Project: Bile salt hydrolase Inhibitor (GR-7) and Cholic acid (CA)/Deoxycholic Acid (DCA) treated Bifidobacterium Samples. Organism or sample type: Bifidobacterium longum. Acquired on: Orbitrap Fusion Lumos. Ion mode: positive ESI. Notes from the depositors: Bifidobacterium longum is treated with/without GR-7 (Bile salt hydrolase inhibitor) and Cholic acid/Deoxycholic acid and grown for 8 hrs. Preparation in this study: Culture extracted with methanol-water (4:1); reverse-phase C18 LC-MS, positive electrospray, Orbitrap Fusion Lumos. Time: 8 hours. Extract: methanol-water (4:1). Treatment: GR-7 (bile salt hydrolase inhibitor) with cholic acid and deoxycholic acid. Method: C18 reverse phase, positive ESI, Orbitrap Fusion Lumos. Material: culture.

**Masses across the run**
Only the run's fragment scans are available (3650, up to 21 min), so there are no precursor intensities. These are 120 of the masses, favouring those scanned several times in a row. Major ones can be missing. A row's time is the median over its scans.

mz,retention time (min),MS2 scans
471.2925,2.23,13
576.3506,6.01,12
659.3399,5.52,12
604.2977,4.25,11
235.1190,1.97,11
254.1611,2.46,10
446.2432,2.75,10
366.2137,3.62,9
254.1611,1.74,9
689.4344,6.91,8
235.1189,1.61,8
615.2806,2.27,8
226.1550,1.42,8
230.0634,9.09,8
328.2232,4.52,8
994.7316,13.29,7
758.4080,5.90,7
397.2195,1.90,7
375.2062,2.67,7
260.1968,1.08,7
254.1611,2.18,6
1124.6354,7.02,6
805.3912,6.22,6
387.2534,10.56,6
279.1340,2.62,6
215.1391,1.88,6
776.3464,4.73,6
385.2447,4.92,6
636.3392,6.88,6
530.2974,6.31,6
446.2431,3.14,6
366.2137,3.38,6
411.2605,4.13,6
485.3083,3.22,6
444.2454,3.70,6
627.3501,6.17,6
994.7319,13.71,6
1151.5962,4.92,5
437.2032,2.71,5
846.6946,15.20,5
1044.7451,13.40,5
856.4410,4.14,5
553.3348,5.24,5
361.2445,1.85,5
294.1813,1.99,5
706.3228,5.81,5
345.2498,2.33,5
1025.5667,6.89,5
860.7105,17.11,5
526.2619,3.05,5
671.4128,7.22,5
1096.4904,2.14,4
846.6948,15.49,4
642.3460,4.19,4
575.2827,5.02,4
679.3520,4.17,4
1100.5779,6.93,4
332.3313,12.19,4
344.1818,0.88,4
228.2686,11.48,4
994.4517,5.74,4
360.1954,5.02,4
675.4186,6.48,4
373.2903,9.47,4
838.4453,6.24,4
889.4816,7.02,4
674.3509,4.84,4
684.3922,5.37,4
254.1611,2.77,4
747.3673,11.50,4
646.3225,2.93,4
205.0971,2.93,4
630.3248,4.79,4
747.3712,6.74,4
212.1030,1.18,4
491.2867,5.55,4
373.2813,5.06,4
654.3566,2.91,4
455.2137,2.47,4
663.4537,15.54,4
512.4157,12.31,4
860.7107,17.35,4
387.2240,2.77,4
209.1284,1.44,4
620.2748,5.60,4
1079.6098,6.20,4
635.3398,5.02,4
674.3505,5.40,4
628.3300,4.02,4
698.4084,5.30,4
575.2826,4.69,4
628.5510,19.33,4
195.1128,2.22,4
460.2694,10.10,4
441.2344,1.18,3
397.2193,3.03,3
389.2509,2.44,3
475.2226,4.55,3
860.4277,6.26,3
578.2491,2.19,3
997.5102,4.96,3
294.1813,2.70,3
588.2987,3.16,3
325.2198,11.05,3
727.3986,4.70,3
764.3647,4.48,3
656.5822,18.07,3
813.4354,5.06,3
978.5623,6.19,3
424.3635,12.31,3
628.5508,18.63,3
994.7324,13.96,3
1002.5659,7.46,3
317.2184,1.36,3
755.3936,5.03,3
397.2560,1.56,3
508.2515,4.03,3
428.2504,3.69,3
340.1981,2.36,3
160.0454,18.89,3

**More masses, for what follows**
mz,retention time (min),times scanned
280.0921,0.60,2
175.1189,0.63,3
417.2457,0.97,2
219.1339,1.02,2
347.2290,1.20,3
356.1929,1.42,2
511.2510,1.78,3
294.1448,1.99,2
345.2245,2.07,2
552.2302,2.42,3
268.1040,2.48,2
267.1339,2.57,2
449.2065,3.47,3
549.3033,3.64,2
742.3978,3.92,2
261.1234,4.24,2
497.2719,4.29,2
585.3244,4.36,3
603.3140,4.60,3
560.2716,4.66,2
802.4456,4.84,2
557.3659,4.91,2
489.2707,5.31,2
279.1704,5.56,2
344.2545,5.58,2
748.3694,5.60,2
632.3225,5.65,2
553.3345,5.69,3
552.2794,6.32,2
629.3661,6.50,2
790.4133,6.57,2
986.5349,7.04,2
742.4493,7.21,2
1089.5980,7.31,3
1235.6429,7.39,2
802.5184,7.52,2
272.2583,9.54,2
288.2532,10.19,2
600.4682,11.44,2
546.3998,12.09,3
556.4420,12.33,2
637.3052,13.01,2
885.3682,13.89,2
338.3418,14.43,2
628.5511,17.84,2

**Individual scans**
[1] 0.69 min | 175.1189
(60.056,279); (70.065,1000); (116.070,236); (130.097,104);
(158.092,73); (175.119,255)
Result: Level 2: Arginine | C6H14N4O2 | [M+H]+ | N=C(N)NCCCC(N)C(=O)O.
Fragment ions: 70.065 C4H8N+; 116.070 C5H10NO2+ (*CCCC(N)C(=O)O); 130.097 C5H12N3O+ loss of CH3NO; 158.092 C6H12N3O2+ loss of NH3; 175.119 C6H15N4O2+ precursor

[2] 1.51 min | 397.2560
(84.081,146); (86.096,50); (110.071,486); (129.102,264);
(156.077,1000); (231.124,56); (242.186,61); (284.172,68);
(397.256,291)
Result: Tentatively CC(C)CC(NC(=O)C(N)CCCCN)C(=O)NC(Cc1cnc[nH]1)C(=O)O or a related isomer (C18H32N6O4, [M+H]+). Estimated probability 0.52. Class: Polypeptides.
Fragment ions: 84.081 C5H10N+; 86.096 C5H12N+; 110.071 C5H8N3+; 129.102 C6H13N2O+; 156.077 C6H10N3O2+; 242.186 C12H24N3O2+; 284.172 C12H22N5O3+; 397.256 C18H33N6O4+ precursor
Chance of each structure for C18H32N6O4 [M+H]+: CC(C)CC(NC(=O)C(N)CCCCN)C(=O)NC(Cc1cnc[nH]1)C(=O)O: 14%; CCC(C)C(NC(=O)C(N)CCCCN)C(=O)NC(Cc1cnc[nH]1)C(=O)O: 12%; not listed: 74%

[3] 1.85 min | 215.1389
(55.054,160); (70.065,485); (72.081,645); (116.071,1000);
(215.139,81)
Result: Neutral formula C10H18N2O3 ([M+H]+); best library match Valylproline, SMILES C1CC(C(=O)O)N(C(=O)C(N)C(C)C)C1. Isomers are not excluded.
Fragment ions: 55.054 C4H7+; 70.065 C4H8N+ pyrrolinium (proline/pyrrolidine immonium); 72.081 C4H10N+ valine immonium; 116.071 C5H10NO2+ (*N1CCCC1C(=O)O); 215.139 C10H19N2O3+ precursor

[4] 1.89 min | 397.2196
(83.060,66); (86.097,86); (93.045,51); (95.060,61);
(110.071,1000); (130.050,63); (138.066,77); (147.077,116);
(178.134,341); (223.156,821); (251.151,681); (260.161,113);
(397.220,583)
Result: Tentatively CCC(C)C(NC(=O)C(N)Cc1cnc[nH]1)C(=O)NC(CCC(N)=O)C(=O)O or a related isomer (C17H28N6O5, [M+H]+). Estimated probability 0.52. Class: Polypeptides.
Fragment ions: 83.060 C4H7N2+; 86.097 C5H12N+; 93.045 C5H5N2+; 95.060 C5H7N2+; 110.071 C5H8N3+; 130.050 C5H8NO3+; 138.066 C6H8N3O+; 147.077 C5H11N2O3+; 178.134 C10H16N3+; 223.156 C11H19N4O+; 251.151 C12H19N4O2+; 260.161 C11H22N3O4+; 397.220 C17H29N6O5+ precursor
Chance of each structure for C17H28N6O5 [M+H]+: CCC(C)C(NC(=O)C(N)Cc1cnc[nH]1)C(=O)NC(CCC(N)=O)C(=O)O: 16%; CC(C)CC(NC(=O)C(N)Cc1cnc[nH]1)C(=O)NC(CCC(N)=O)C(=O)O: 10%; not listed: 74%

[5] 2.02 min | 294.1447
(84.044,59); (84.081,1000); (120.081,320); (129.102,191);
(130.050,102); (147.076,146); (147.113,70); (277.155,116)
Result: [M+H]+ of C14H19N3O4: Phe-Gln, NC(=O)CCC(NC(=O)C(N)Cc1ccccc1)C(=O)O, or an isomer much like it. Estimated probability 0.93.
Fragment ions: 84.044 C4H6NO+; 84.081 C5H10N+; 120.081 C8H10N+; 129.102 C6H13N2O+; 130.050 C5H8NO3+; 147.076 C5H11N2O3+; 147.113 C6H15N2O2+

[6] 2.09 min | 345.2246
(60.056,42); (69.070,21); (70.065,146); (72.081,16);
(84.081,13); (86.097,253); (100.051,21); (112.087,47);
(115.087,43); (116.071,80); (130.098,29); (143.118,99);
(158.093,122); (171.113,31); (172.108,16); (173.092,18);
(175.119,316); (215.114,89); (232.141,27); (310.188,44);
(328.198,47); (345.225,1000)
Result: Tentatively Gly-Ile-Arg, CCC(C)C(NC(=O)CN)C(=O)NC(CCCN=C(N)N)C(=O)O or a related isomer (C14H28N6O4, [M+H]+). Estimated probability 0.52. Class: Polypeptides.
Fragment ions: 69.070 C5H9+; 70.065 C4H8N+; 72.081 C4H10N+; 84.081 C5H10N+; 86.097 C5H12N+; 100.051 C3H6N3O+; 112.087 C5H10N3+; 115.087 C5H11N2O+; 116.071 C5H10NO2+; 130.098 C5H12N3O+; 143.118 C7H15N2O+; 158.093 C6H12N3O2+; 171.113 C8H15N2O2+; 172.108 C7H14N3O2+; 173.092 C7H13N2O3+; 175.119 C6H15N4O2+; 215.114 C8H15N4O3+; 232.141 C8H18N5O3+; 310.188 C14H24N5O3+ loss of H2O + NH3; 328.198 C14H26N5O4+ loss of NH3; 345.225 C14H29N6O4+ precursor

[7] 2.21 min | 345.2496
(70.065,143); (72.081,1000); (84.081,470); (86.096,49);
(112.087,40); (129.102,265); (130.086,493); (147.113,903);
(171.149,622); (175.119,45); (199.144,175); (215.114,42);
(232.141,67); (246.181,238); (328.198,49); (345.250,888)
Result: Tentatively valylvalyllysine, CC(C)C(N)C(=O)NC(C(=O)NC(CCCCN)C(=O)O)C(C)C or a related isomer (C16H32N4O4, [M+H]+). Estimated probability 0.66. Class: Polypeptides.
Fragment ions: 70.065 C4H8N+; 72.081 C4H10N+; 84.081 C5H10N+; 86.096 C5H12N+; 112.087 C5H10N3+; 129.102 C6H13N2O+; 130.086 C6H12NO2+; 147.113 C6H15N2O2+; 171.149 C9H19N2O+; 175.119 C6H15N4O2+; 199.144 C10H19N2O2+; 215.114 C8H15N4O3+; 246.181 C11H24N3O3+ loss of C5H9NO; 345.250 C16H33N4O4+ precursor

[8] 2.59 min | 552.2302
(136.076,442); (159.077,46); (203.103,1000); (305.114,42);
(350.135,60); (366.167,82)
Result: Tentatively CC(NC(=O)C(N)CC(=O)O)C(=O)NC(Cc1ccc(O)cc1)C(=O)N1CCCC1C(=O)NC(CO)C(=O)O or a related isomer (C24H33N5O10, [M+H]+). Estimated probability 0.55.
Fragment ions: 136.076 C8H10NO+; 159.077 C6H11N2O3+; 203.103 C8H15N2O4+; 305.114 C15H17N2O5+; 350.135 C16H20N3O6+

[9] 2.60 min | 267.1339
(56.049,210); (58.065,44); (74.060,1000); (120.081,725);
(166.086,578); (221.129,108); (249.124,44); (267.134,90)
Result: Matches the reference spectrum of H-Thr-Phe-OH. Formula C13H18N2O4, ion [M+H]+, structure CC(O)C(N)C(=O)NC(Cc1ccccc1)C(=O)O. Regioisomers cannot be ruled out by MS2.
Fragment ions: 56.049 C3H6N+; 58.065 C3H8N+; 74.060 C3H8NO+; 120.081 C8H10N+ phenylalanine immonium; 166.086 C9H12NO2+ (*NC(Cc1ccccc1)C(=O)O); 221.129 C12H17N2O2+ loss of CH2O2; 249.124 C13H17N2O3+ loss of H2O; 267.134 C13H19N2O4+ precursor

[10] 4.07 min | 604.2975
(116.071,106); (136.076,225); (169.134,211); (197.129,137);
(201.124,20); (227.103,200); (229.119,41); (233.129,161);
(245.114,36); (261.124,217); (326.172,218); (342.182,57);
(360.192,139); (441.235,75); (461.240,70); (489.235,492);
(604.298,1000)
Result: Likely beta-casochemotide-1, CC(C)C(NC(=O)C1CCCN1C(=O)C(N)Cc1ccc(O)cc1)C(=O)NC(CCC(=O)O)C(=O)N1CCCC1C(=O)O or a close isomer (C29H41N5O9, [M+H]+). Estimated probability 0.79. Class: Polypeptides.
Fragment ions: 116.071 C5H10NO2+; 136.076 C8H10NO+; 169.134 C9H17N2O+; 197.129 C10H17N2O2+; 201.124 C9H17N2O3+; 227.103 C10H15N2O4+; 229.119 C10H17N2O4+; 233.129 C13H17N2O2+; 245.114 C10H17N2O5+; 261.124 C14H17N2O3+; 326.172 C15H24N3O5+; 342.182 C19H24N3O3+; 360.192 C19H26N3O4+; 441.235 C20H33N4O7+; 461.240 C23H33N4O6+; 489.235 C24H33N4O7+; 604.298 C29H42N5O9+ precursor

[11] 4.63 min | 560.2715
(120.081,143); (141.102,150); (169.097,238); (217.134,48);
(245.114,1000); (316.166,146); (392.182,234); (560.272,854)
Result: Likely CC(N)C(=O)N1CCCC1C(=O)NC(Cc1ccccc1)C(=O)N1CCCC1C(=O)NC(CCC(=O)O)C(=O)O or a close isomer (C27H37N5O8, [M+H]+). Estimated probability 0.77. Class: Polypeptides.
Fragment ions: 120.081 C8H10N+; 141.102 C7H13N2O+; 169.097 C8H13N2O2+; 217.134 C13H17N2O+; 245.114 C10H17N2O5+; 316.166 C17H22N3O3+; 392.182 C19H26N3O6+; 560.272 C27H38N5O8+ precursor

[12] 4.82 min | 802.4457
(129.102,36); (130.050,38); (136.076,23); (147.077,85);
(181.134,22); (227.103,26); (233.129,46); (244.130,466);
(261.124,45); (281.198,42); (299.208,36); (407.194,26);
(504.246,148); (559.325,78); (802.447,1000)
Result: Tentatively CC(NC(=O)C(N)CCCCN)C(=O)NC(C(=O)N1CCCC1C(=O)NC(Cc1ccc(O)cc1)C(=O)N1CCCC1C(=O)NC(CCC(N)=O)C(=O)O)C(C)C or a related isomer (C38H59N9O10, [M+H]+). Estimated probability 0.55.
Fragment ions: 129.102 C6H13N2O+; 130.050 C5H8NO3+; 136.076 C8H10NO+; 147.077 C5H11N2O3+; 181.134 C10H17N2O+; 233.129 C13H17N2O2+; 261.124 C14H17N2O3+; 281.198 C14H25N4O2+; 299.208 C14H27N4O3+; 407.194 C20H23N8O2+; 802.447 C38H60N9O10+ precursor

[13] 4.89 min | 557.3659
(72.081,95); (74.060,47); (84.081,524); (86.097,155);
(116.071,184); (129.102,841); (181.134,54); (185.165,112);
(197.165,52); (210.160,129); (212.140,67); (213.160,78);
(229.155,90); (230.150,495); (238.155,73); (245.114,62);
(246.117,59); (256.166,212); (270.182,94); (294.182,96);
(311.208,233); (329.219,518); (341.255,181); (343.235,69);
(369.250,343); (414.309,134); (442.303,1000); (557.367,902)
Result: Tentatively CCC(C)C(NC(=O)C(NC(=O)C(CCCCN)NC(=O)C(N)C(C)O)C(C)C)C(=O)N1CCCC1C(=O)O or a related isomer (C26H48N6O7, [M+H]+). Estimated probability 0.51.
Fragment ions: 72.081 C4H10N+; 74.060 C3H8NO+; 84.081 C5H10N+; 86.097 C5H12N+; 116.071 C5H10NO2+; 129.102 C6H13N2O+; 181.134 C10H17N2O+; 185.165 C10H21N2O+; 197.165 C11H21N2O+; 210.160 C11H20N3O+; 212.140 C10H18N3O2+; 213.160 C11H21N2O2+; 229.155 C11H21N2O3+; 230.150 C10H20N3O3+; 238.155 C12H20N3O2+; 256.166 C12H22N3O3+; 270.182 C13H24N3O3+; 311.208 C15H27N4O3+; 329.219 C15H29N4O4+; 343.235 C16H31N4O4+; 557.367 C26H49N6O7+ precursor
Chance of each structure for C26H48N6O7 [M+H]+: CCC(C)C(NC(=O)C(NC(=O)C(CCCCN)NC(=O)C(N)C(C)O)C(C)C)C(=O)N1CCCC1C(=O)O: 14%; not listed: 86%

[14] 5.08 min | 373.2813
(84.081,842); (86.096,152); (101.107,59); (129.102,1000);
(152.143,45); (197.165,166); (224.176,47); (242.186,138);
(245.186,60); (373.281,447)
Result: Tentatively Leu-Lys-Leu, CC(C)CC(N)C(=O)NC(CCCCN)C(=O)NC(CC(C)C)C(=O)O or a related isomer (C18H36N4O4, [M+H]+). Estimated probability 0.52.
Fragment ions: 84.081 C5H10N+; 86.096 C5H12N+; 101.107 C5H13N2+; 129.102 C6H13N2O+; 152.143 C10H18N+; 197.165 C11H21N2O+; 224.176 C12H22N3O+; 242.186 C12H24N3O2+; 245.186 C12H25N2O3+; 373.281 C18H37N4O4+ precursor

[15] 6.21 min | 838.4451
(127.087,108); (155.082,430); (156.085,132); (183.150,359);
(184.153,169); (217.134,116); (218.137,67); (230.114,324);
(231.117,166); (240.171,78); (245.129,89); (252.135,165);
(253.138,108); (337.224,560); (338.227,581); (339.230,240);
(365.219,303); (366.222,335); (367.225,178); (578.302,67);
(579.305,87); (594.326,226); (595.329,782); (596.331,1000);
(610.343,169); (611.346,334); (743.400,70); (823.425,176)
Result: Tentatively CCC(C)C(NC(=O)C1CCCN1C(=O)CNC(=O)C1CCCN1C(=O)C(Cc1ccccc1)NC(=O)C1CCCN1)C(=O)N1CCCC1C(=O)NC(CC(N)=O)C(=O)O or a related isomer (C41H59N9O10, [M+H]+). Estimated probability 0.51.
Fragment ions: 127.087 C6H11N2O+; 155.082 C7H11N2O2+; 183.150 C10H19N2O+; 217.134 C13H17N2O+; 231.117 C18H15+; 240.171 C12H22N3O2+; 245.129 C14H17N2O2+; 252.135 C12H18N3O3+; 337.224 C17H29N4O3+; 367.225 C20H27N6O+; 595.329 C36H43N4O4+; 610.343 C29H48N5O9+
Chance of each structure for C41H59N9O10 [M+H]+: CCC(C)C(NC(=O)C1CCCN1C(=O)CNC(=O)C1CCCN1C(=O)C(Cc1ccccc1)NC(=O)C1CCCN1)C(=O)N1CCCC1C(=O)NC(CC(N)=O)C(=O)O: 11%; not listed: 89%

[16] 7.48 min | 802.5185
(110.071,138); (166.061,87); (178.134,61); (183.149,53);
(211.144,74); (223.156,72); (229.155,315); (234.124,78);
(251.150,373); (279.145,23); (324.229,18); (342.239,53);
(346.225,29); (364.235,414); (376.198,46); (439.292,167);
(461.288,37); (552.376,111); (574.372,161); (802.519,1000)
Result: Tentatively CC(C)CC(N)C(=O)NC(Cc1cnc[nH]1)C(=O)NC(CC(C)C)C(=O)N1CCCC1C(=O)NC(CC(C)C)C(=O)N1CCCC1C(=O)NC(CC(C)C)C(=O)O or a related isomer (C40H67N9O8, [M+H]+). Estimated probability 0.58.
Fragment ions: 110.071 C5H8N3+; 166.061 C7H8N3O2+; 178.134 C10H16N3+; 183.149 C10H19N2O+; 211.144 C11H19N2O2+; 223.156 C11H19N4O+; 229.155 C11H21N2O3+; 234.124 C12H16N3O2+; 251.150 C12H19N4O2+; 279.145 C13H19N4O3+; 324.229 C17H30N3O3+; 364.235 C18H30N5O3+; 802.519 C40H68N9O8+ precursor

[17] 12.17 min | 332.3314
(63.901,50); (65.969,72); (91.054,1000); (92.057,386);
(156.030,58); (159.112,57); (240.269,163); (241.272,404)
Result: [M]+ of C23H42N: Benzyl-dimethyl-tetradecylammonium, CCCCCCCCCCCCCC[N+](C)(C)Cc1ccccc1, or an isomer much like it. Estimated probability 0.94.
Fragment ions: 91.054 C7H7+; 240.269 C16H34N+ loss of C7H8

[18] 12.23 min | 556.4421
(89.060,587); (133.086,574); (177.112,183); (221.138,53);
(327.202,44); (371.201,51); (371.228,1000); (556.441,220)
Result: Likely Octaethylene glycol monododecyl ether, CCCCCCCCCCCCOCCOCCOCCOCCOCCOCCOCCOCCO or a close isomer (C28H58O9, [M+NH4]+). Estimated probability 0.74.
Fragment ions: 89.060 C4H9O2+; 133.086 C6H13O3+; 177.112 C8H17O4+; 221.138 C10H21O5+; 327.202 C14H31O8+; 371.228 C16H35O9+; 556.441 C28H62NO9+ precursor

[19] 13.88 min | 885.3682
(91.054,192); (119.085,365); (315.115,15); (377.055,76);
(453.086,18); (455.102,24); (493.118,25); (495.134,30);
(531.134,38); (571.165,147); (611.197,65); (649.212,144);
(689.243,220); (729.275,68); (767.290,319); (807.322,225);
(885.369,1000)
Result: [M+H]+ of C53H58O8P2; best candidate, uncertain: CC(C)(c1ccccc1)c1ccc(OP2(=O)OCC3(CO2)COP(=O)(Oc2ccc(C(C)(C)c4ccccc4)cc2C(C)(C)c2ccccc2)OC3)c(C(C)(C)c2ccccc2)c1. Estimated probability 0.70.
Fragment ions: 91.054 C7H7+; 119.085 C9H11+; 315.115 C18H20O3P+; 377.055 C14H19O8P2+; 453.086 C20H23O8P2+; 455.102 C20H25O8P2+; 495.134 C23H29O8P2+; 729.275 C41H47O8P2+; 807.322 C47H53O8P2+ loss of C6H6; 885.369 C53H59O8P2+ precursor
Chance of each structure for C53H58O8P2 [M+H]+: CC(C)(c1ccccc1)c1ccc(OP2(=O)OCC3(CO2)COP(=O)(Oc2ccc(C(C)(C)c4ccccc4)cc2C(C)(C)c2ccccc2)OC3)c(C(C)(C)c2ccccc2)c1: 70%; not listed: 30%

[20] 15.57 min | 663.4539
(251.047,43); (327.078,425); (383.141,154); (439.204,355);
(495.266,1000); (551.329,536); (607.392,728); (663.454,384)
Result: Level 2: Tris(2,4-di-tert-butylphenyl)phosphate | C42H63O4P | [M+H]+ | CC(C)(C)c1ccc(OP(=O)(Oc2ccc(C(C)(C)C)cc2C(C)(C)C)Oc2ccc(C(C)(C)C)cc2C(C)(C)C)c(C(C)(C)C)c1 Regioisomers cannot be ruled out by MS2.
Fragment ions: 383.141 C22H24O4P+; 439.204 C26H32O4P+; 495.266 C30H40O4P+; 551.329 C34H48O4P+; 607.392 C38H56O4P+ loss of C4H8; 663.454 C42H64O4P+ precursor

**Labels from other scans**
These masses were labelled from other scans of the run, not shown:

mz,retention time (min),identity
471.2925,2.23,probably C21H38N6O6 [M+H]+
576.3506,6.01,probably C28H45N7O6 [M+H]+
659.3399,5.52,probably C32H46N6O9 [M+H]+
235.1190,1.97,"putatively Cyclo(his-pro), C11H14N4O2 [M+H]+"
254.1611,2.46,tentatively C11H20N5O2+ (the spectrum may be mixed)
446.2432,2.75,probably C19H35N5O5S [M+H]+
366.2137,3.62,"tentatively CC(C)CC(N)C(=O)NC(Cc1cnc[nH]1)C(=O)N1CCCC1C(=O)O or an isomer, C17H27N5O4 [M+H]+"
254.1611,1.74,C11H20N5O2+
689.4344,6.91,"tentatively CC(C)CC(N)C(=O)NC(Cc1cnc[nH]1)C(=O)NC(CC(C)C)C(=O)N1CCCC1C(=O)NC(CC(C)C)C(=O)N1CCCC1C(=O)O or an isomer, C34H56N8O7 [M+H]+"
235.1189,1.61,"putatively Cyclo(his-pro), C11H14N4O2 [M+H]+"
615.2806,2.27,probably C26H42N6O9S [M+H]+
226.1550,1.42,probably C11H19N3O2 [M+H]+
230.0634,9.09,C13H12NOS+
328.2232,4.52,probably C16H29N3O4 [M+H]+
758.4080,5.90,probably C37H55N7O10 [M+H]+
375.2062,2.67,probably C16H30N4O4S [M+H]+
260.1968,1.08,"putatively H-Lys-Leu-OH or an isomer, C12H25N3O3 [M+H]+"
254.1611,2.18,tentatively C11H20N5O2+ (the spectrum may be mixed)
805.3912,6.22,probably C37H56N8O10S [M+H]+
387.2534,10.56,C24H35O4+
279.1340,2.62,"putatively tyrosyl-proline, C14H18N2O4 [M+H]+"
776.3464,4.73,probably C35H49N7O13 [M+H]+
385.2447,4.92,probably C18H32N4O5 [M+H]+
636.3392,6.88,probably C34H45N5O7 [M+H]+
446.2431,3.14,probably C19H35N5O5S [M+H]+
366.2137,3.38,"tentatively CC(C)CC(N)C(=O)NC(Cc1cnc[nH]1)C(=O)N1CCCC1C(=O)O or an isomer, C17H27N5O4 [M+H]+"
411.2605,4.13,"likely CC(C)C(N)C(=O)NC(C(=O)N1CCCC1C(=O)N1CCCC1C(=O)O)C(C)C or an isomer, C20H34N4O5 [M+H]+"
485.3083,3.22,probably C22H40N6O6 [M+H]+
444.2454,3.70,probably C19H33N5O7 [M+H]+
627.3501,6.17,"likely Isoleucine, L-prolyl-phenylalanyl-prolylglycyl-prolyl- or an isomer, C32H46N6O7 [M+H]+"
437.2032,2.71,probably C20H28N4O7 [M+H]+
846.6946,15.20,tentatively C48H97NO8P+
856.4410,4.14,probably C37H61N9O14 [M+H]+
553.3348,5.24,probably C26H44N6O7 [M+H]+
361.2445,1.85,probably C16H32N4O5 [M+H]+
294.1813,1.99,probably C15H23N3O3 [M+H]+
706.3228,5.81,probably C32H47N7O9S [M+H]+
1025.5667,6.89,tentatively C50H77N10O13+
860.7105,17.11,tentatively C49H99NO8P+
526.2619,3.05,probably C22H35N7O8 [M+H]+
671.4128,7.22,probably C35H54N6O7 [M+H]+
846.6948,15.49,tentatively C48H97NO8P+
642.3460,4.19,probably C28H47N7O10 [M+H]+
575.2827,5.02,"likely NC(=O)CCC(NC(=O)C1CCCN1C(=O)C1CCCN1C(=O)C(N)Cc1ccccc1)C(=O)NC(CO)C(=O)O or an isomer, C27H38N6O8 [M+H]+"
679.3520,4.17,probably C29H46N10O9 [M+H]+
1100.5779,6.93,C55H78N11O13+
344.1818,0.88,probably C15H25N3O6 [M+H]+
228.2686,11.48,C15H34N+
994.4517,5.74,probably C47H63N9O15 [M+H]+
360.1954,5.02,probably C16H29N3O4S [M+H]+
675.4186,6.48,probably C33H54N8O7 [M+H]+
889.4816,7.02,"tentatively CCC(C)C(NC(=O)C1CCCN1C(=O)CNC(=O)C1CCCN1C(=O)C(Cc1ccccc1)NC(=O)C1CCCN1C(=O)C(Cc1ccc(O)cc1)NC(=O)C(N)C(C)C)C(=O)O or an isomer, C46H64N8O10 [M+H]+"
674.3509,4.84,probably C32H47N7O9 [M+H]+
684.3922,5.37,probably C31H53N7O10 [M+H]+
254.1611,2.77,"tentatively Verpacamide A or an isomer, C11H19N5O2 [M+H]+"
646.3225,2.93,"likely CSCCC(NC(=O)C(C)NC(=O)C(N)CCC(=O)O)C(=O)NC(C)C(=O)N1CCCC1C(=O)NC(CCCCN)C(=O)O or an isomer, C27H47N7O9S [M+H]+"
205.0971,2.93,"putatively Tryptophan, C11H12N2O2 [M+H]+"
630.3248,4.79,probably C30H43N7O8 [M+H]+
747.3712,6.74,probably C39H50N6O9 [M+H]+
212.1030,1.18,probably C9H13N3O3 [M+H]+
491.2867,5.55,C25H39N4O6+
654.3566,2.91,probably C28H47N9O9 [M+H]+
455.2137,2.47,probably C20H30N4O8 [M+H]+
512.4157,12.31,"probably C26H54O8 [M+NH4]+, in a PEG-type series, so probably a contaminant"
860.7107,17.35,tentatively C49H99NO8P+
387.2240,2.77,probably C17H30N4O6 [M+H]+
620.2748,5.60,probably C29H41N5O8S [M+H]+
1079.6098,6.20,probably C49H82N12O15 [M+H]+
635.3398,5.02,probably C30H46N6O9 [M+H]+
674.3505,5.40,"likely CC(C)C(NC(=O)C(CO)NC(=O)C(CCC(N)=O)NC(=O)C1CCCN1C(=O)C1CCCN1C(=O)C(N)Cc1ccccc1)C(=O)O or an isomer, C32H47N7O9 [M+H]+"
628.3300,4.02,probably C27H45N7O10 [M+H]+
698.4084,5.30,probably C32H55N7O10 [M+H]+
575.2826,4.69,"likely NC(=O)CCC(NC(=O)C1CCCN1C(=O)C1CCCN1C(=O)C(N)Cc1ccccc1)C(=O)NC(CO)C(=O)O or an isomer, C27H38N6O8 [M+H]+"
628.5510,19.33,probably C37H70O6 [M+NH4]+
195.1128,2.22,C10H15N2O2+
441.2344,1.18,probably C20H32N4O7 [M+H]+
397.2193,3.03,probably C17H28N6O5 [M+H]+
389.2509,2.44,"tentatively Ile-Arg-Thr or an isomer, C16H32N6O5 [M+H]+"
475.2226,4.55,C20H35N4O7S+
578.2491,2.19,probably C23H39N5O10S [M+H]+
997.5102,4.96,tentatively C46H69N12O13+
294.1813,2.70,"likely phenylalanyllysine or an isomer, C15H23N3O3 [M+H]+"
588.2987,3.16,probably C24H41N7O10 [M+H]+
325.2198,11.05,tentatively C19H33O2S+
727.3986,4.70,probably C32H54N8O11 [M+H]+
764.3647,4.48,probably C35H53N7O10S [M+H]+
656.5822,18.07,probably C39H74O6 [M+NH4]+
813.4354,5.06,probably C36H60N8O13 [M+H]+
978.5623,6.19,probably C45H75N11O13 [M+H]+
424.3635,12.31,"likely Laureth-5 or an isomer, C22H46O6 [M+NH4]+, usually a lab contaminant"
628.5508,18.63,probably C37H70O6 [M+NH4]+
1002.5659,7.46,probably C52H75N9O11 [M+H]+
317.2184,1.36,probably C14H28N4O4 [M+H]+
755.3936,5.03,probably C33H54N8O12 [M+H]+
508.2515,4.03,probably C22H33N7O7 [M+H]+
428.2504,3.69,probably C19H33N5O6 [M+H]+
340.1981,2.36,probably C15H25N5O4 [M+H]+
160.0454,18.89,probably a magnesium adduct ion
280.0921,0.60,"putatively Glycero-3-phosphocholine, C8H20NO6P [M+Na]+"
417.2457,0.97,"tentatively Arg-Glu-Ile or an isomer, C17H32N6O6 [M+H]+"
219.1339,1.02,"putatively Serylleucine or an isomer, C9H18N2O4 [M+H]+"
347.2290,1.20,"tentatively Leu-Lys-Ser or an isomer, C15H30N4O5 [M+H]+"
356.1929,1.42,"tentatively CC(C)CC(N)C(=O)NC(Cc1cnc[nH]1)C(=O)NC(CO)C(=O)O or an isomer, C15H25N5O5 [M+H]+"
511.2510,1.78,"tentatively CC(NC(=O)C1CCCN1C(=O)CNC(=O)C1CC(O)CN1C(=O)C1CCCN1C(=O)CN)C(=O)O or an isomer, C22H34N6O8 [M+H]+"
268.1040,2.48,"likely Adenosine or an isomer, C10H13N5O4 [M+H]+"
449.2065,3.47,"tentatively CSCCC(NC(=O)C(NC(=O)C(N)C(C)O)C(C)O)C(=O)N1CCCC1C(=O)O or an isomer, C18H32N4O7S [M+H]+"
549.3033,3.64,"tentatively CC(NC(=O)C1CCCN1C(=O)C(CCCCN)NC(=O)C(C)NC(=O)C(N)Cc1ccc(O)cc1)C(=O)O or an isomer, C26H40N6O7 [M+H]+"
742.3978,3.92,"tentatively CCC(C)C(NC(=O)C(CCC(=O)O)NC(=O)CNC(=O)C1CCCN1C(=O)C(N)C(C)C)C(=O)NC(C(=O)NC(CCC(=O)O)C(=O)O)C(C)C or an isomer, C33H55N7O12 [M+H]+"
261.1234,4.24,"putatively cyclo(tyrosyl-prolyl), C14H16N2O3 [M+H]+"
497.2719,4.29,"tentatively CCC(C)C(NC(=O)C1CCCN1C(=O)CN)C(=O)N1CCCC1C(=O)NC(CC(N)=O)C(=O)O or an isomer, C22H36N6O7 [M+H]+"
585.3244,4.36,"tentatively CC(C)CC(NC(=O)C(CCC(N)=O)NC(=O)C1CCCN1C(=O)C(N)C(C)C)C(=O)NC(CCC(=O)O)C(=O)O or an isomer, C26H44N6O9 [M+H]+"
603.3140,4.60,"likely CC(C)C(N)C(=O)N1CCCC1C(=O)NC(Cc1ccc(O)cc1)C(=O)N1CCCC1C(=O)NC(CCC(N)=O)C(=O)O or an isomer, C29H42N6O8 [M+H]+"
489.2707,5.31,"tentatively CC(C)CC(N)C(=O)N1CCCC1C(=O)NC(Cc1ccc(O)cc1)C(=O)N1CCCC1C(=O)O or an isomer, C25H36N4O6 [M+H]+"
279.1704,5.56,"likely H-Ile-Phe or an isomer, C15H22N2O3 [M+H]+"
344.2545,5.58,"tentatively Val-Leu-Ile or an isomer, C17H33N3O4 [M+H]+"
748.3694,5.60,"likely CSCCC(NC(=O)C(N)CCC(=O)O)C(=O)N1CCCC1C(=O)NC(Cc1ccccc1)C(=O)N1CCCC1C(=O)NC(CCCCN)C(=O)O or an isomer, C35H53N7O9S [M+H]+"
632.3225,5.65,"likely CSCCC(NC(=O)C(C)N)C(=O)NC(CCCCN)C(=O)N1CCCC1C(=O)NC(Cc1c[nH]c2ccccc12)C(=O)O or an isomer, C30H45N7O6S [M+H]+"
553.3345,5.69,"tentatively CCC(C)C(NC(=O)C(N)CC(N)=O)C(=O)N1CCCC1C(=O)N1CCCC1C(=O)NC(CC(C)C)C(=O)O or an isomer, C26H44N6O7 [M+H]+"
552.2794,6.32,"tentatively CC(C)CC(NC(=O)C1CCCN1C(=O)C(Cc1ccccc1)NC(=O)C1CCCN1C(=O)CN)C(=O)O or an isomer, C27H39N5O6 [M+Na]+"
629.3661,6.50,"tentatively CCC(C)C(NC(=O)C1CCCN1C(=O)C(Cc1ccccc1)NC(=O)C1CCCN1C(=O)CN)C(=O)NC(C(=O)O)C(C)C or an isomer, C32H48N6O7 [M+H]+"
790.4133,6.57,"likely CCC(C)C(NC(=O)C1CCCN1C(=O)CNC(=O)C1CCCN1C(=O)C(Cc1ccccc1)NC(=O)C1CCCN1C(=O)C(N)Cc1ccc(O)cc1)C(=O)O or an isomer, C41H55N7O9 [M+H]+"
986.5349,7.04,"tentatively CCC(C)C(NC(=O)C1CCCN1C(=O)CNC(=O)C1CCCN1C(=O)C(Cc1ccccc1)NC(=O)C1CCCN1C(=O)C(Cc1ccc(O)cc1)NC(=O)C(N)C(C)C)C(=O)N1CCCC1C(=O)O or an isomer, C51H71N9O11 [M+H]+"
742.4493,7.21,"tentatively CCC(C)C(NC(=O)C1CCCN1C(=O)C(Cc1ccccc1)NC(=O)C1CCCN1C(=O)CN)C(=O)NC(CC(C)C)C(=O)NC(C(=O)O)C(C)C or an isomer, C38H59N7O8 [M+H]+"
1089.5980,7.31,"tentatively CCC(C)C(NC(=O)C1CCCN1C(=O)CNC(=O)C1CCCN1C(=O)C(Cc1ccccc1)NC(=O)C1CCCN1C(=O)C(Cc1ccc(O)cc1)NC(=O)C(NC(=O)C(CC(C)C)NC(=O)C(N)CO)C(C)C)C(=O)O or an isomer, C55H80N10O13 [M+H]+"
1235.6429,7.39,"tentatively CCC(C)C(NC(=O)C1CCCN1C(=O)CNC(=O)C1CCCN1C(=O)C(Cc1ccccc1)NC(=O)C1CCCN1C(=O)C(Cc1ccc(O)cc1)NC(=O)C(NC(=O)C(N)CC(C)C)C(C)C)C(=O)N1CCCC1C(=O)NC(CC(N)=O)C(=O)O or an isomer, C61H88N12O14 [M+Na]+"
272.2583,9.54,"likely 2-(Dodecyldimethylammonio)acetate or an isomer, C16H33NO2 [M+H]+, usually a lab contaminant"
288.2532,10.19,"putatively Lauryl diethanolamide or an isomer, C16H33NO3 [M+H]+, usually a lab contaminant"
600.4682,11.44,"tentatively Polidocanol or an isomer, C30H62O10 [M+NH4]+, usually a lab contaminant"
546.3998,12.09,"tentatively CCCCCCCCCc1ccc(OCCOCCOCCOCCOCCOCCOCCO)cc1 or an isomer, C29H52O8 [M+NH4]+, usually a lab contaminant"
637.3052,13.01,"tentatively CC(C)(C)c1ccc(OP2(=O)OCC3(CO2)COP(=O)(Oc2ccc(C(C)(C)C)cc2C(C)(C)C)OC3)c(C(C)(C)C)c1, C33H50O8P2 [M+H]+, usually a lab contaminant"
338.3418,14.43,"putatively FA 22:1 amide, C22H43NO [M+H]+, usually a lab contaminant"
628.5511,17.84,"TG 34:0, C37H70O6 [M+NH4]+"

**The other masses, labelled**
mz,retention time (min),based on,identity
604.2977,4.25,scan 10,"likely beta-casochemotide-1 or an isomer, C29H41N5O9 [M+H]+"
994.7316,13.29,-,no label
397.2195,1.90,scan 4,"tentatively CCC(C)C(NC(=O)C(N)Cc1cnc[nH]1)C(=O)NC(CCC(N)=O)C(=O)O or an isomer, C17H28N6O5 [M+H]+"
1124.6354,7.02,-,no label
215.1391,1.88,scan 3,"putatively Valylproline, C10H18N2O3 [M+H]+"
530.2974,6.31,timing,probably [M+H]+ of the molecule that gives 552.2794 (C27H39N5O6)
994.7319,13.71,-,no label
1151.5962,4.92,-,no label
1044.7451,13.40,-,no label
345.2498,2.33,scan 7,"tentatively valylvalyllysine or an isomer, C16H32N4O4 [M+H]+"
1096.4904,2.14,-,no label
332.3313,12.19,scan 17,"Benzyl-dimethyl-tetradecylammonium or an isomer, C23H42N [M]+, usually a lab contaminant"
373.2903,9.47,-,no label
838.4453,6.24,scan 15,"tentatively CCC(C)C(NC(=O)C1CCCN1C(=O)CNC(=O)C1CCCN1C(=O)C(Cc1ccccc1)NC(=O)C1CCCN1)C(=O)N1CCCC1C(=O)NC(CC(N)=O)C(=O)O or an isomer, C41H59N9O10 [M+H]+"
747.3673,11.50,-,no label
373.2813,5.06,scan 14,"tentatively Leu-Lys-Leu or an isomer, C18H36N4O4 [M+H]+"
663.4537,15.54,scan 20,"putatively Tris(2,4-di-tert-butylphenyl)phosphate, C42H63O4P [M+H]+, usually a lab contaminant"
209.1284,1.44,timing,probably [M+H-NH3]+ of the molecule that gives 226.1550 (C11H19N3O2)
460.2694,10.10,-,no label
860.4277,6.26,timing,probably [M+Na]+ of the molecule that gives 838.4453 (C41H59N9O10)
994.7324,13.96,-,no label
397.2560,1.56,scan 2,"tentatively CC(C)CC(NC(=O)C(N)CCCCN)C(=O)NC(Cc1cnc[nH]1)C(=O)O or an isomer, C18H32N6O4 [M+H]+"
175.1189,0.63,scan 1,"putatively Arginine, C6H14N4O2 [M+H]+"
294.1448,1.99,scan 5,"Phe-Gln or an isomer, C14H19N3O4 [M+H]+"
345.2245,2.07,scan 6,"tentatively Gly-Ile-Arg or an isomer, C14H28N6O4 [M+H]+"
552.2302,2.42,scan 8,"tentatively CC(NC(=O)C(N)CC(=O)O)C(=O)NC(Cc1ccc(O)cc1)C(=O)N1CCCC1C(=O)NC(CO)C(=O)O or an isomer, C24H33N5O10 [M+H]+"
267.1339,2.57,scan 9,"putatively H-Thr-Phe-OH, C13H18N2O4 [M+H]+"
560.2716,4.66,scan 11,"likely CC(N)C(=O)N1CCCC1C(=O)NC(Cc1ccccc1)C(=O)N1CCCC1C(=O)NC(CCC(=O)O)C(=O)O or an isomer, C27H37N5O8 [M+H]+"
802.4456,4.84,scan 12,"tentatively CC(NC(=O)C(N)CCCCN)C(=O)NC(C(=O)N1CCCC1C(=O)NC(Cc1ccc(O)cc1)C(=O)N1CCCC1C(=O)NC(CCC(N)=O)C(=O)O)C(C)C or an isomer, C38H59N9O10 [M+H]+"
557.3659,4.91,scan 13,"tentatively CCC(C)C(NC(=O)C(NC(=O)C(CCCCN)NC(=O)C(N)C(C)O)C(C)C)C(=O)N1CCCC1C(=O)O or an isomer, C26H48N6O7 [M+H]+"
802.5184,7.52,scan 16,"tentatively CC(C)CC(N)C(=O)NC(Cc1cnc[nH]1)C(=O)NC(CC(C)C)C(=O)N1CCCC1C(=O)NC(CC(C)C)C(=O)N1CCCC1C(=O)NC(CC(C)C)C(=O)O or an isomer, C40H67N9O8 [M+H]+"
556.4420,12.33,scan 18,"likely Octaethylene glycol monododecyl ether or an isomer, C28H58O9 [M+NH4]+, usually a lab contaminant"
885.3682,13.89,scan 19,"tentatively CC(C)(c1ccccc1)c1ccc(OP2(=O)OCC3(CO2)COP(=O)(Oc2ccc(C(C)(C)c4ccccc4)cc2C(C)(C)c2ccccc2)OC3)c(C(C)(C)c2ccccc2)c1, C53H58O8P2 [M+H]+, usually a lab contaminant"

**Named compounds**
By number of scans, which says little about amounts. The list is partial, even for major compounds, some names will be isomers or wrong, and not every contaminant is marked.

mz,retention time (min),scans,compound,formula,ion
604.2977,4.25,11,likely beta-casochemotide-1 or an isomer,C29H41N5O9,[M+H]+
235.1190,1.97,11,putatively Cyclo(his-pro),C11H14N4O2,[M+H]+
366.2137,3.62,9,tentatively CC(C)CC(N)C(=O)NC(Cc1cnc[nH]1)C(=O)N1CCCC1C(=O)O or an isomer,C17H27N5O4,[M+H]+
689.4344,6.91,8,tentatively CC(C)CC(N)C(=O)NC(Cc1cnc[nH]1)C(=O)NC(CC(C)C)C(=O)N1CCCC1C(=O)NC(CC(C)C)C(=O)N1CCCC1C(=O)O or an isomer,C34H56N8O7,[M+H]+
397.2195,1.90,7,tentatively CCC(C)C(NC(=O)C(N)Cc1cnc[nH]1)C(=O)NC(CCC(N)=O)C(=O)O or an isomer,C17H28N6O5,[M+H]+
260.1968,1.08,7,putatively H-Lys-Leu-OH or an isomer,C12H25N3O3,[M+H]+
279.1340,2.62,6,putatively tyrosyl-proline,C14H18N2O4,[M+H]+
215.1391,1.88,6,putatively Valylproline,C10H18N2O3,[M+H]+
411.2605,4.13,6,likely CC(C)C(N)C(=O)NC(C(=O)N1CCCC1C(=O)N1CCCC1C(=O)O)C(C)C or an isomer,C20H34N4O5,[M+H]+
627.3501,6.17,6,"likely Isoleucine, L-prolyl-phenylalanyl-prolylglycyl-prolyl- or an isomer",C32H46N6O7,[M+H]+
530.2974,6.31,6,tentatively CC(C)CC(NC(=O)C1CCCN1C(=O)C(Cc1ccccc1)NC(=O)C1CCCN1C(=O)CN)C(=O)O or an isomer,C27H39N5O6,probably [M+H]+
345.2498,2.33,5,tentatively valylvalyllysine or an isomer,C16H32N4O4,[M+H]+
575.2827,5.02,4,likely NC(=O)CCC(NC(=O)C1CCCN1C(=O)C1CCCN1C(=O)C(N)Cc1ccccc1)C(=O)NC(CO)C(=O)O or an isomer,C27H38N6O8,[M+H]+
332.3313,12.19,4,"Benzyl-dimethyl-tetradecylammonium or an isomer, usually a lab contaminant",C23H42N,[M]+
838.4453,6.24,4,tentatively CCC(C)C(NC(=O)C1CCCN1C(=O)CNC(=O)C1CCCN1C(=O)C(Cc1ccccc1)NC(=O)C1CCCN1)C(=O)N1CCCC1C(=O)NC(CC(N)=O)C(=O)O or an isomer,C41H59N9O10,[M+H]+
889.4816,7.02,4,tentatively CCC(C)C(NC(=O)C1CCCN1C(=O)CNC(=O)C1CCCN1C(=O)C(Cc1ccccc1)NC(=O)C1CCCN1C(=O)C(Cc1ccc(O)cc1)NC(=O)C(N)C(C)C)C(=O)O or an isomer,C46H64N8O10,[M+H]+
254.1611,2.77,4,tentatively Verpacamide A or an isomer,C11H19N5O2,[M+H]+
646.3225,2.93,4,likely CSCCC(NC(=O)C(C)NC(=O)C(N)CCC(=O)O)C(=O)NC(C)C(=O)N1CCCC1C(=O)NC(CCCCN)C(=O)O or an isomer,C27H47N7O9S,[M+H]+
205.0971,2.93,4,putatively Tryptophan,C11H12N2O2,[M+H]+
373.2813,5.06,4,tentatively Leu-Lys-Leu or an isomer,C18H36N4O4,[M+H]+
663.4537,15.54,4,"putatively Tris(2,4-di-tert-butylphenyl)phosphate, usually a lab contaminant",C42H63O4P,[M+H]+
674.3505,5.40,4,likely CC(C)C(NC(=O)C(CO)NC(=O)C(CCC(N)=O)NC(=O)C1CCCN1C(=O)C1CCCN1C(=O)C(N)Cc1ccccc1)C(=O)O or an isomer,C32H47N7O9,[M+H]+
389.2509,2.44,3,tentatively Ile-Arg-Thr or an isomer,C16H32N6O5,[M+H]+
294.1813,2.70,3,likely phenylalanyllysine or an isomer,C15H23N3O3,[M+H]+
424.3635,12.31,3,"likely Laureth-5 or an isomer, usually a lab contaminant",C22H46O6,[M+NH4]+
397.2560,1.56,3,tentatively CC(C)CC(NC(=O)C(N)CCCCN)C(=O)NC(Cc1cnc[nH]1)C(=O)O or an isomer,C18H32N6O4,[M+H]+
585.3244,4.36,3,tentatively CC(C)CC(NC(=O)C(CCC(N)=O)NC(=O)C1CCCN1C(=O)C(N)C(C)C)C(=O)NC(CCC(=O)O)C(=O)O or an isomer,C26H44N6O9,[M+H]+
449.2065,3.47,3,tentatively CSCCC(NC(=O)C(NC(=O)C(N)C(C)O)C(C)O)C(=O)N1CCCC1C(=O)O or an isomer,C18H32N4O7S,[M+H]+
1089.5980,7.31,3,tentatively CCC(C)C(NC(=O)C1CCCN1C(=O)CNC(=O)C1CCCN1C(=O)C(Cc1ccccc1)NC(=O)C1CCCN1C(=O)C(Cc1ccc(O)cc1)NC(=O)C(NC(=O)C(CC(C)C)NC(=O)C(N)CO)C(C)C)C(=O)O or an isomer,C55H80N10O13,[M+H]+
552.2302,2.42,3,tentatively CC(NC(=O)C(N)CC(=O)O)C(=O)NC(Cc1ccc(O)cc1)C(=O)N1CCCC1C(=O)NC(CO)C(=O)O or an isomer,C24H33N5O10,[M+H]+
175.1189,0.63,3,putatively Arginine,C6H14N4O2,[M+H]+
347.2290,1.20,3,tentatively Leu-Lys-Ser or an isomer,C15H30N4O5,[M+H]+
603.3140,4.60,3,likely CC(C)C(N)C(=O)N1CCCC1C(=O)NC(Cc1ccc(O)cc1)C(=O)N1CCCC1C(=O)NC(CCC(N)=O)C(=O)O or an isomer,C29H42N6O8,[M+H]+
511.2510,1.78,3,tentatively CC(NC(=O)C1CCCN1C(=O)CNC(=O)C1CC(O)CN1C(=O)C1CCCN1C(=O)CN)C(=O)O or an isomer,C22H34N6O8,[M+H]+
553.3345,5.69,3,tentatively CCC(C)C(NC(=O)C(N)CC(N)=O)C(=O)N1CCCC1C(=O)N1CCCC1C(=O)NC(CC(C)C)C(=O)O or an isomer,C26H44N6O7,[M+H]+
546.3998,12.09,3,"tentatively CCCCCCCCCc1ccc(OCCOCCOCCOCCOCCOCCOCCO)cc1 or an isomer, usually a lab contaminant",C29H52O8,[M+NH4]+
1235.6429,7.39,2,tentatively CCC(C)C(NC(=O)C1CCCN1C(=O)CNC(=O)C1CCCN1C(=O)C(Cc1ccccc1)NC(=O)C1CCCN1C(=O)C(Cc1ccc(O)cc1)NC(=O)C(NC(=O)C(N)CC(C)C)C(C)C)C(=O)N1CCCC1C(=O)NC(CC(N)=O)C(=O)O or an isomer,C61H88N12O14,[M+Na]+
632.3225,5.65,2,likely CSCCC(NC(=O)C(C)N)C(=O)NC(CCCCN)C(=O)N1CCCC1C(=O)NC(Cc1c[nH]c2ccccc12)C(=O)O or an isomer,C30H45N7O6S,[M+H]+
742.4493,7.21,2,tentatively CCC(C)C(NC(=O)C1CCCN1C(=O)C(Cc1ccccc1)NC(=O)C1CCCN1C(=O)CN)C(=O)NC(CC(C)C)C(=O)NC(C(=O)O)C(C)C or an isomer,C38H59N7O8,[M+H]+
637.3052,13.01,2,"tentatively CC(C)(C)c1ccc(OP2(=O)OCC3(CO2)COP(=O)(Oc2ccc(C(C)(C)C)cc2C(C)(C)C)OC3)c(C(C)(C)C)c1, usually a lab contaminant",C33H50O8P2,[M+H]+
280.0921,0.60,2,putatively Glycero-3-phosphocholine,C8H20NO6P,[M+Na]+
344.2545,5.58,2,tentatively Val-Leu-Ile or an isomer,C17H33N3O4,[M+H]+
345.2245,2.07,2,tentatively Gly-Ile-Arg or an isomer,C14H28N6O4,[M+H]+
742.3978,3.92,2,tentatively CCC(C)C(NC(=O)C(CCC(=O)O)NC(=O)CNC(=O)C1CCCN1C(=O)C(N)C(C)C)C(=O)NC(C(=O)NC(CCC(=O)O)C(=O)O)C(C)C or an isomer,C33H55N7O12,[M+H]+
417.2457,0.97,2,tentatively Arg-Glu-Ile or an isomer,C17H32N6O6,[M+H]+
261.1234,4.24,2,putatively cyclo(tyrosyl-prolyl),C14H16N2O3,[M+H]+
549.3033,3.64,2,tentatively CC(NC(=O)C1CCCN1C(=O)C(CCCCN)NC(=O)C(C)NC(=O)C(N)Cc1ccc(O)cc1)C(=O)O or an isomer,C26H40N6O7,[M+H]+
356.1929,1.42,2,tentatively CC(C)CC(N)C(=O)NC(Cc1cnc[nH]1)C(=O)NC(CO)C(=O)O or an isomer,C15H25N5O5,[M+H]+
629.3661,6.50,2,tentatively CCC(C)C(NC(=O)C1CCCN1C(=O)C(Cc1ccccc1)NC(=O)C1CCCN1C(=O)CN)C(=O)NC(C(=O)O)C(C)C or an isomer,C32H48N6O7,[M+H]+
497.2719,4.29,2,tentatively CCC(C)C(NC(=O)C1CCCN1C(=O)CN)C(=O)N1CCCC1C(=O)NC(CC(N)=O)C(=O)O or an isomer,C22H36N6O7,[M+H]+
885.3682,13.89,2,"tentatively CC(C)(c1ccccc1)c1ccc(OP2(=O)OCC3(CO2)COP(=O)(Oc2ccc(C(C)(C)c4ccccc4)cc2C(C)(C)c2ccccc2)OC3)c(C(C)(C)c2ccccc2)c1, usually a lab contaminant",C53H58O8P2,[M+H]+
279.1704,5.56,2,likely H-Ile-Phe or an isomer,C15H22N2O3,[M+H]+
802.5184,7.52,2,tentatively CC(C)CC(N)C(=O)NC(Cc1cnc[nH]1)C(=O)NC(CC(C)C)C(=O)N1CCCC1C(=O)NC(CC(C)C)C(=O)N1CCCC1C(=O)NC(CC(C)C)C(=O)O or an isomer,C40H67N9O8,[M+H]+
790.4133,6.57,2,likely CCC(C)C(NC(=O)C1CCCN1C(=O)CNC(=O)C1CCCN1C(=O)C(Cc1ccccc1)NC(=O)C1CCCN1C(=O)C(N)Cc1ccc(O)cc1)C(=O)O or an isomer,C41H55N7O9,[M+H]+
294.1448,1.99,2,Phe-Gln or an isomer,C14H19N3O4,[M+H]+
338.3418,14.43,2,"putatively FA 22:1 amide, usually a lab contaminant",C22H43NO,[M+H]+
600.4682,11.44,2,"tentatively Polidocanol or an isomer, usually a lab contaminant",C30H62O10,[M+NH4]+
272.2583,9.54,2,"likely 2-(Dodecyldimethylammonio)acetate or an isomer, usually a lab contaminant",C16H33NO2,[M+H]+
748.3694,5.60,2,likely CSCCC(NC(=O)C(N)CCC(=O)O)C(=O)N1CCCC1C(=O)NC(Cc1ccccc1)C(=O)N1CCCC1C(=O)NC(CCCCN)C(=O)O or an isomer,C35H53N7O9S,[M+H]+
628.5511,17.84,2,TG 34:0,C37H70O6,[M+NH4]+
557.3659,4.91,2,tentatively CCC(C)C(NC(=O)C(NC(=O)C(CCCCN)NC(=O)C(N)C(C)O)C(C)C)C(=O)N1CCCC1C(=O)O or an isomer,C26H48N6O7,[M+H]+
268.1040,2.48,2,likely Adenosine or an isomer,C10H13N5O4,[M+H]+
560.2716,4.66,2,likely CC(N)C(=O)N1CCCC1C(=O)NC(Cc1ccccc1)C(=O)N1CCCC1C(=O)NC(CCC(=O)O)C(=O)O or an isomer,C27H37N5O8,[M+H]+
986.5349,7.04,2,tentatively CCC(C)C(NC(=O)C1CCCN1C(=O)CNC(=O)C1CCCN1C(=O)C(Cc1ccccc1)NC(=O)C1CCCN1C(=O)C(Cc1ccc(O)cc1)NC(=O)C(N)C(C)C)C(=O)N1CCCC1C(=O)O or an isomer,C51H71N9O11,[M+H]+
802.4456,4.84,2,tentatively CC(NC(=O)C(N)CCCCN)C(=O)NC(C(=O)N1CCCC1C(=O)NC(Cc1ccc(O)cc1)C(=O)N1CCCC1C(=O)NC(CCC(N)=O)C(=O)O)C(C)C or an isomer,C38H59N9O10,[M+H]+
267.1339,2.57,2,putatively H-Thr-Phe-OH,C13H18N2O4,[M+H]+
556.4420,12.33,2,"likely Octaethylene glycol monododecyl ether or an isomer, usually a lab contaminant",C28H58O9,[M+NH4]+
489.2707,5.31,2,tentatively CC(C)CC(N)C(=O)N1CCCC1C(=O)NC(Cc1ccc(O)cc1)C(=O)N1CCCC1C(=O)O or an isomer,C25H36N4O6,[M+H]+
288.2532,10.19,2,"putatively Lauryl diethanolamide or an isomer, usually a lab contaminant",C16H33NO3,[M+H]+
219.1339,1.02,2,putatively Serylleucine or an isomer,C9H18N2O4,[M+H]+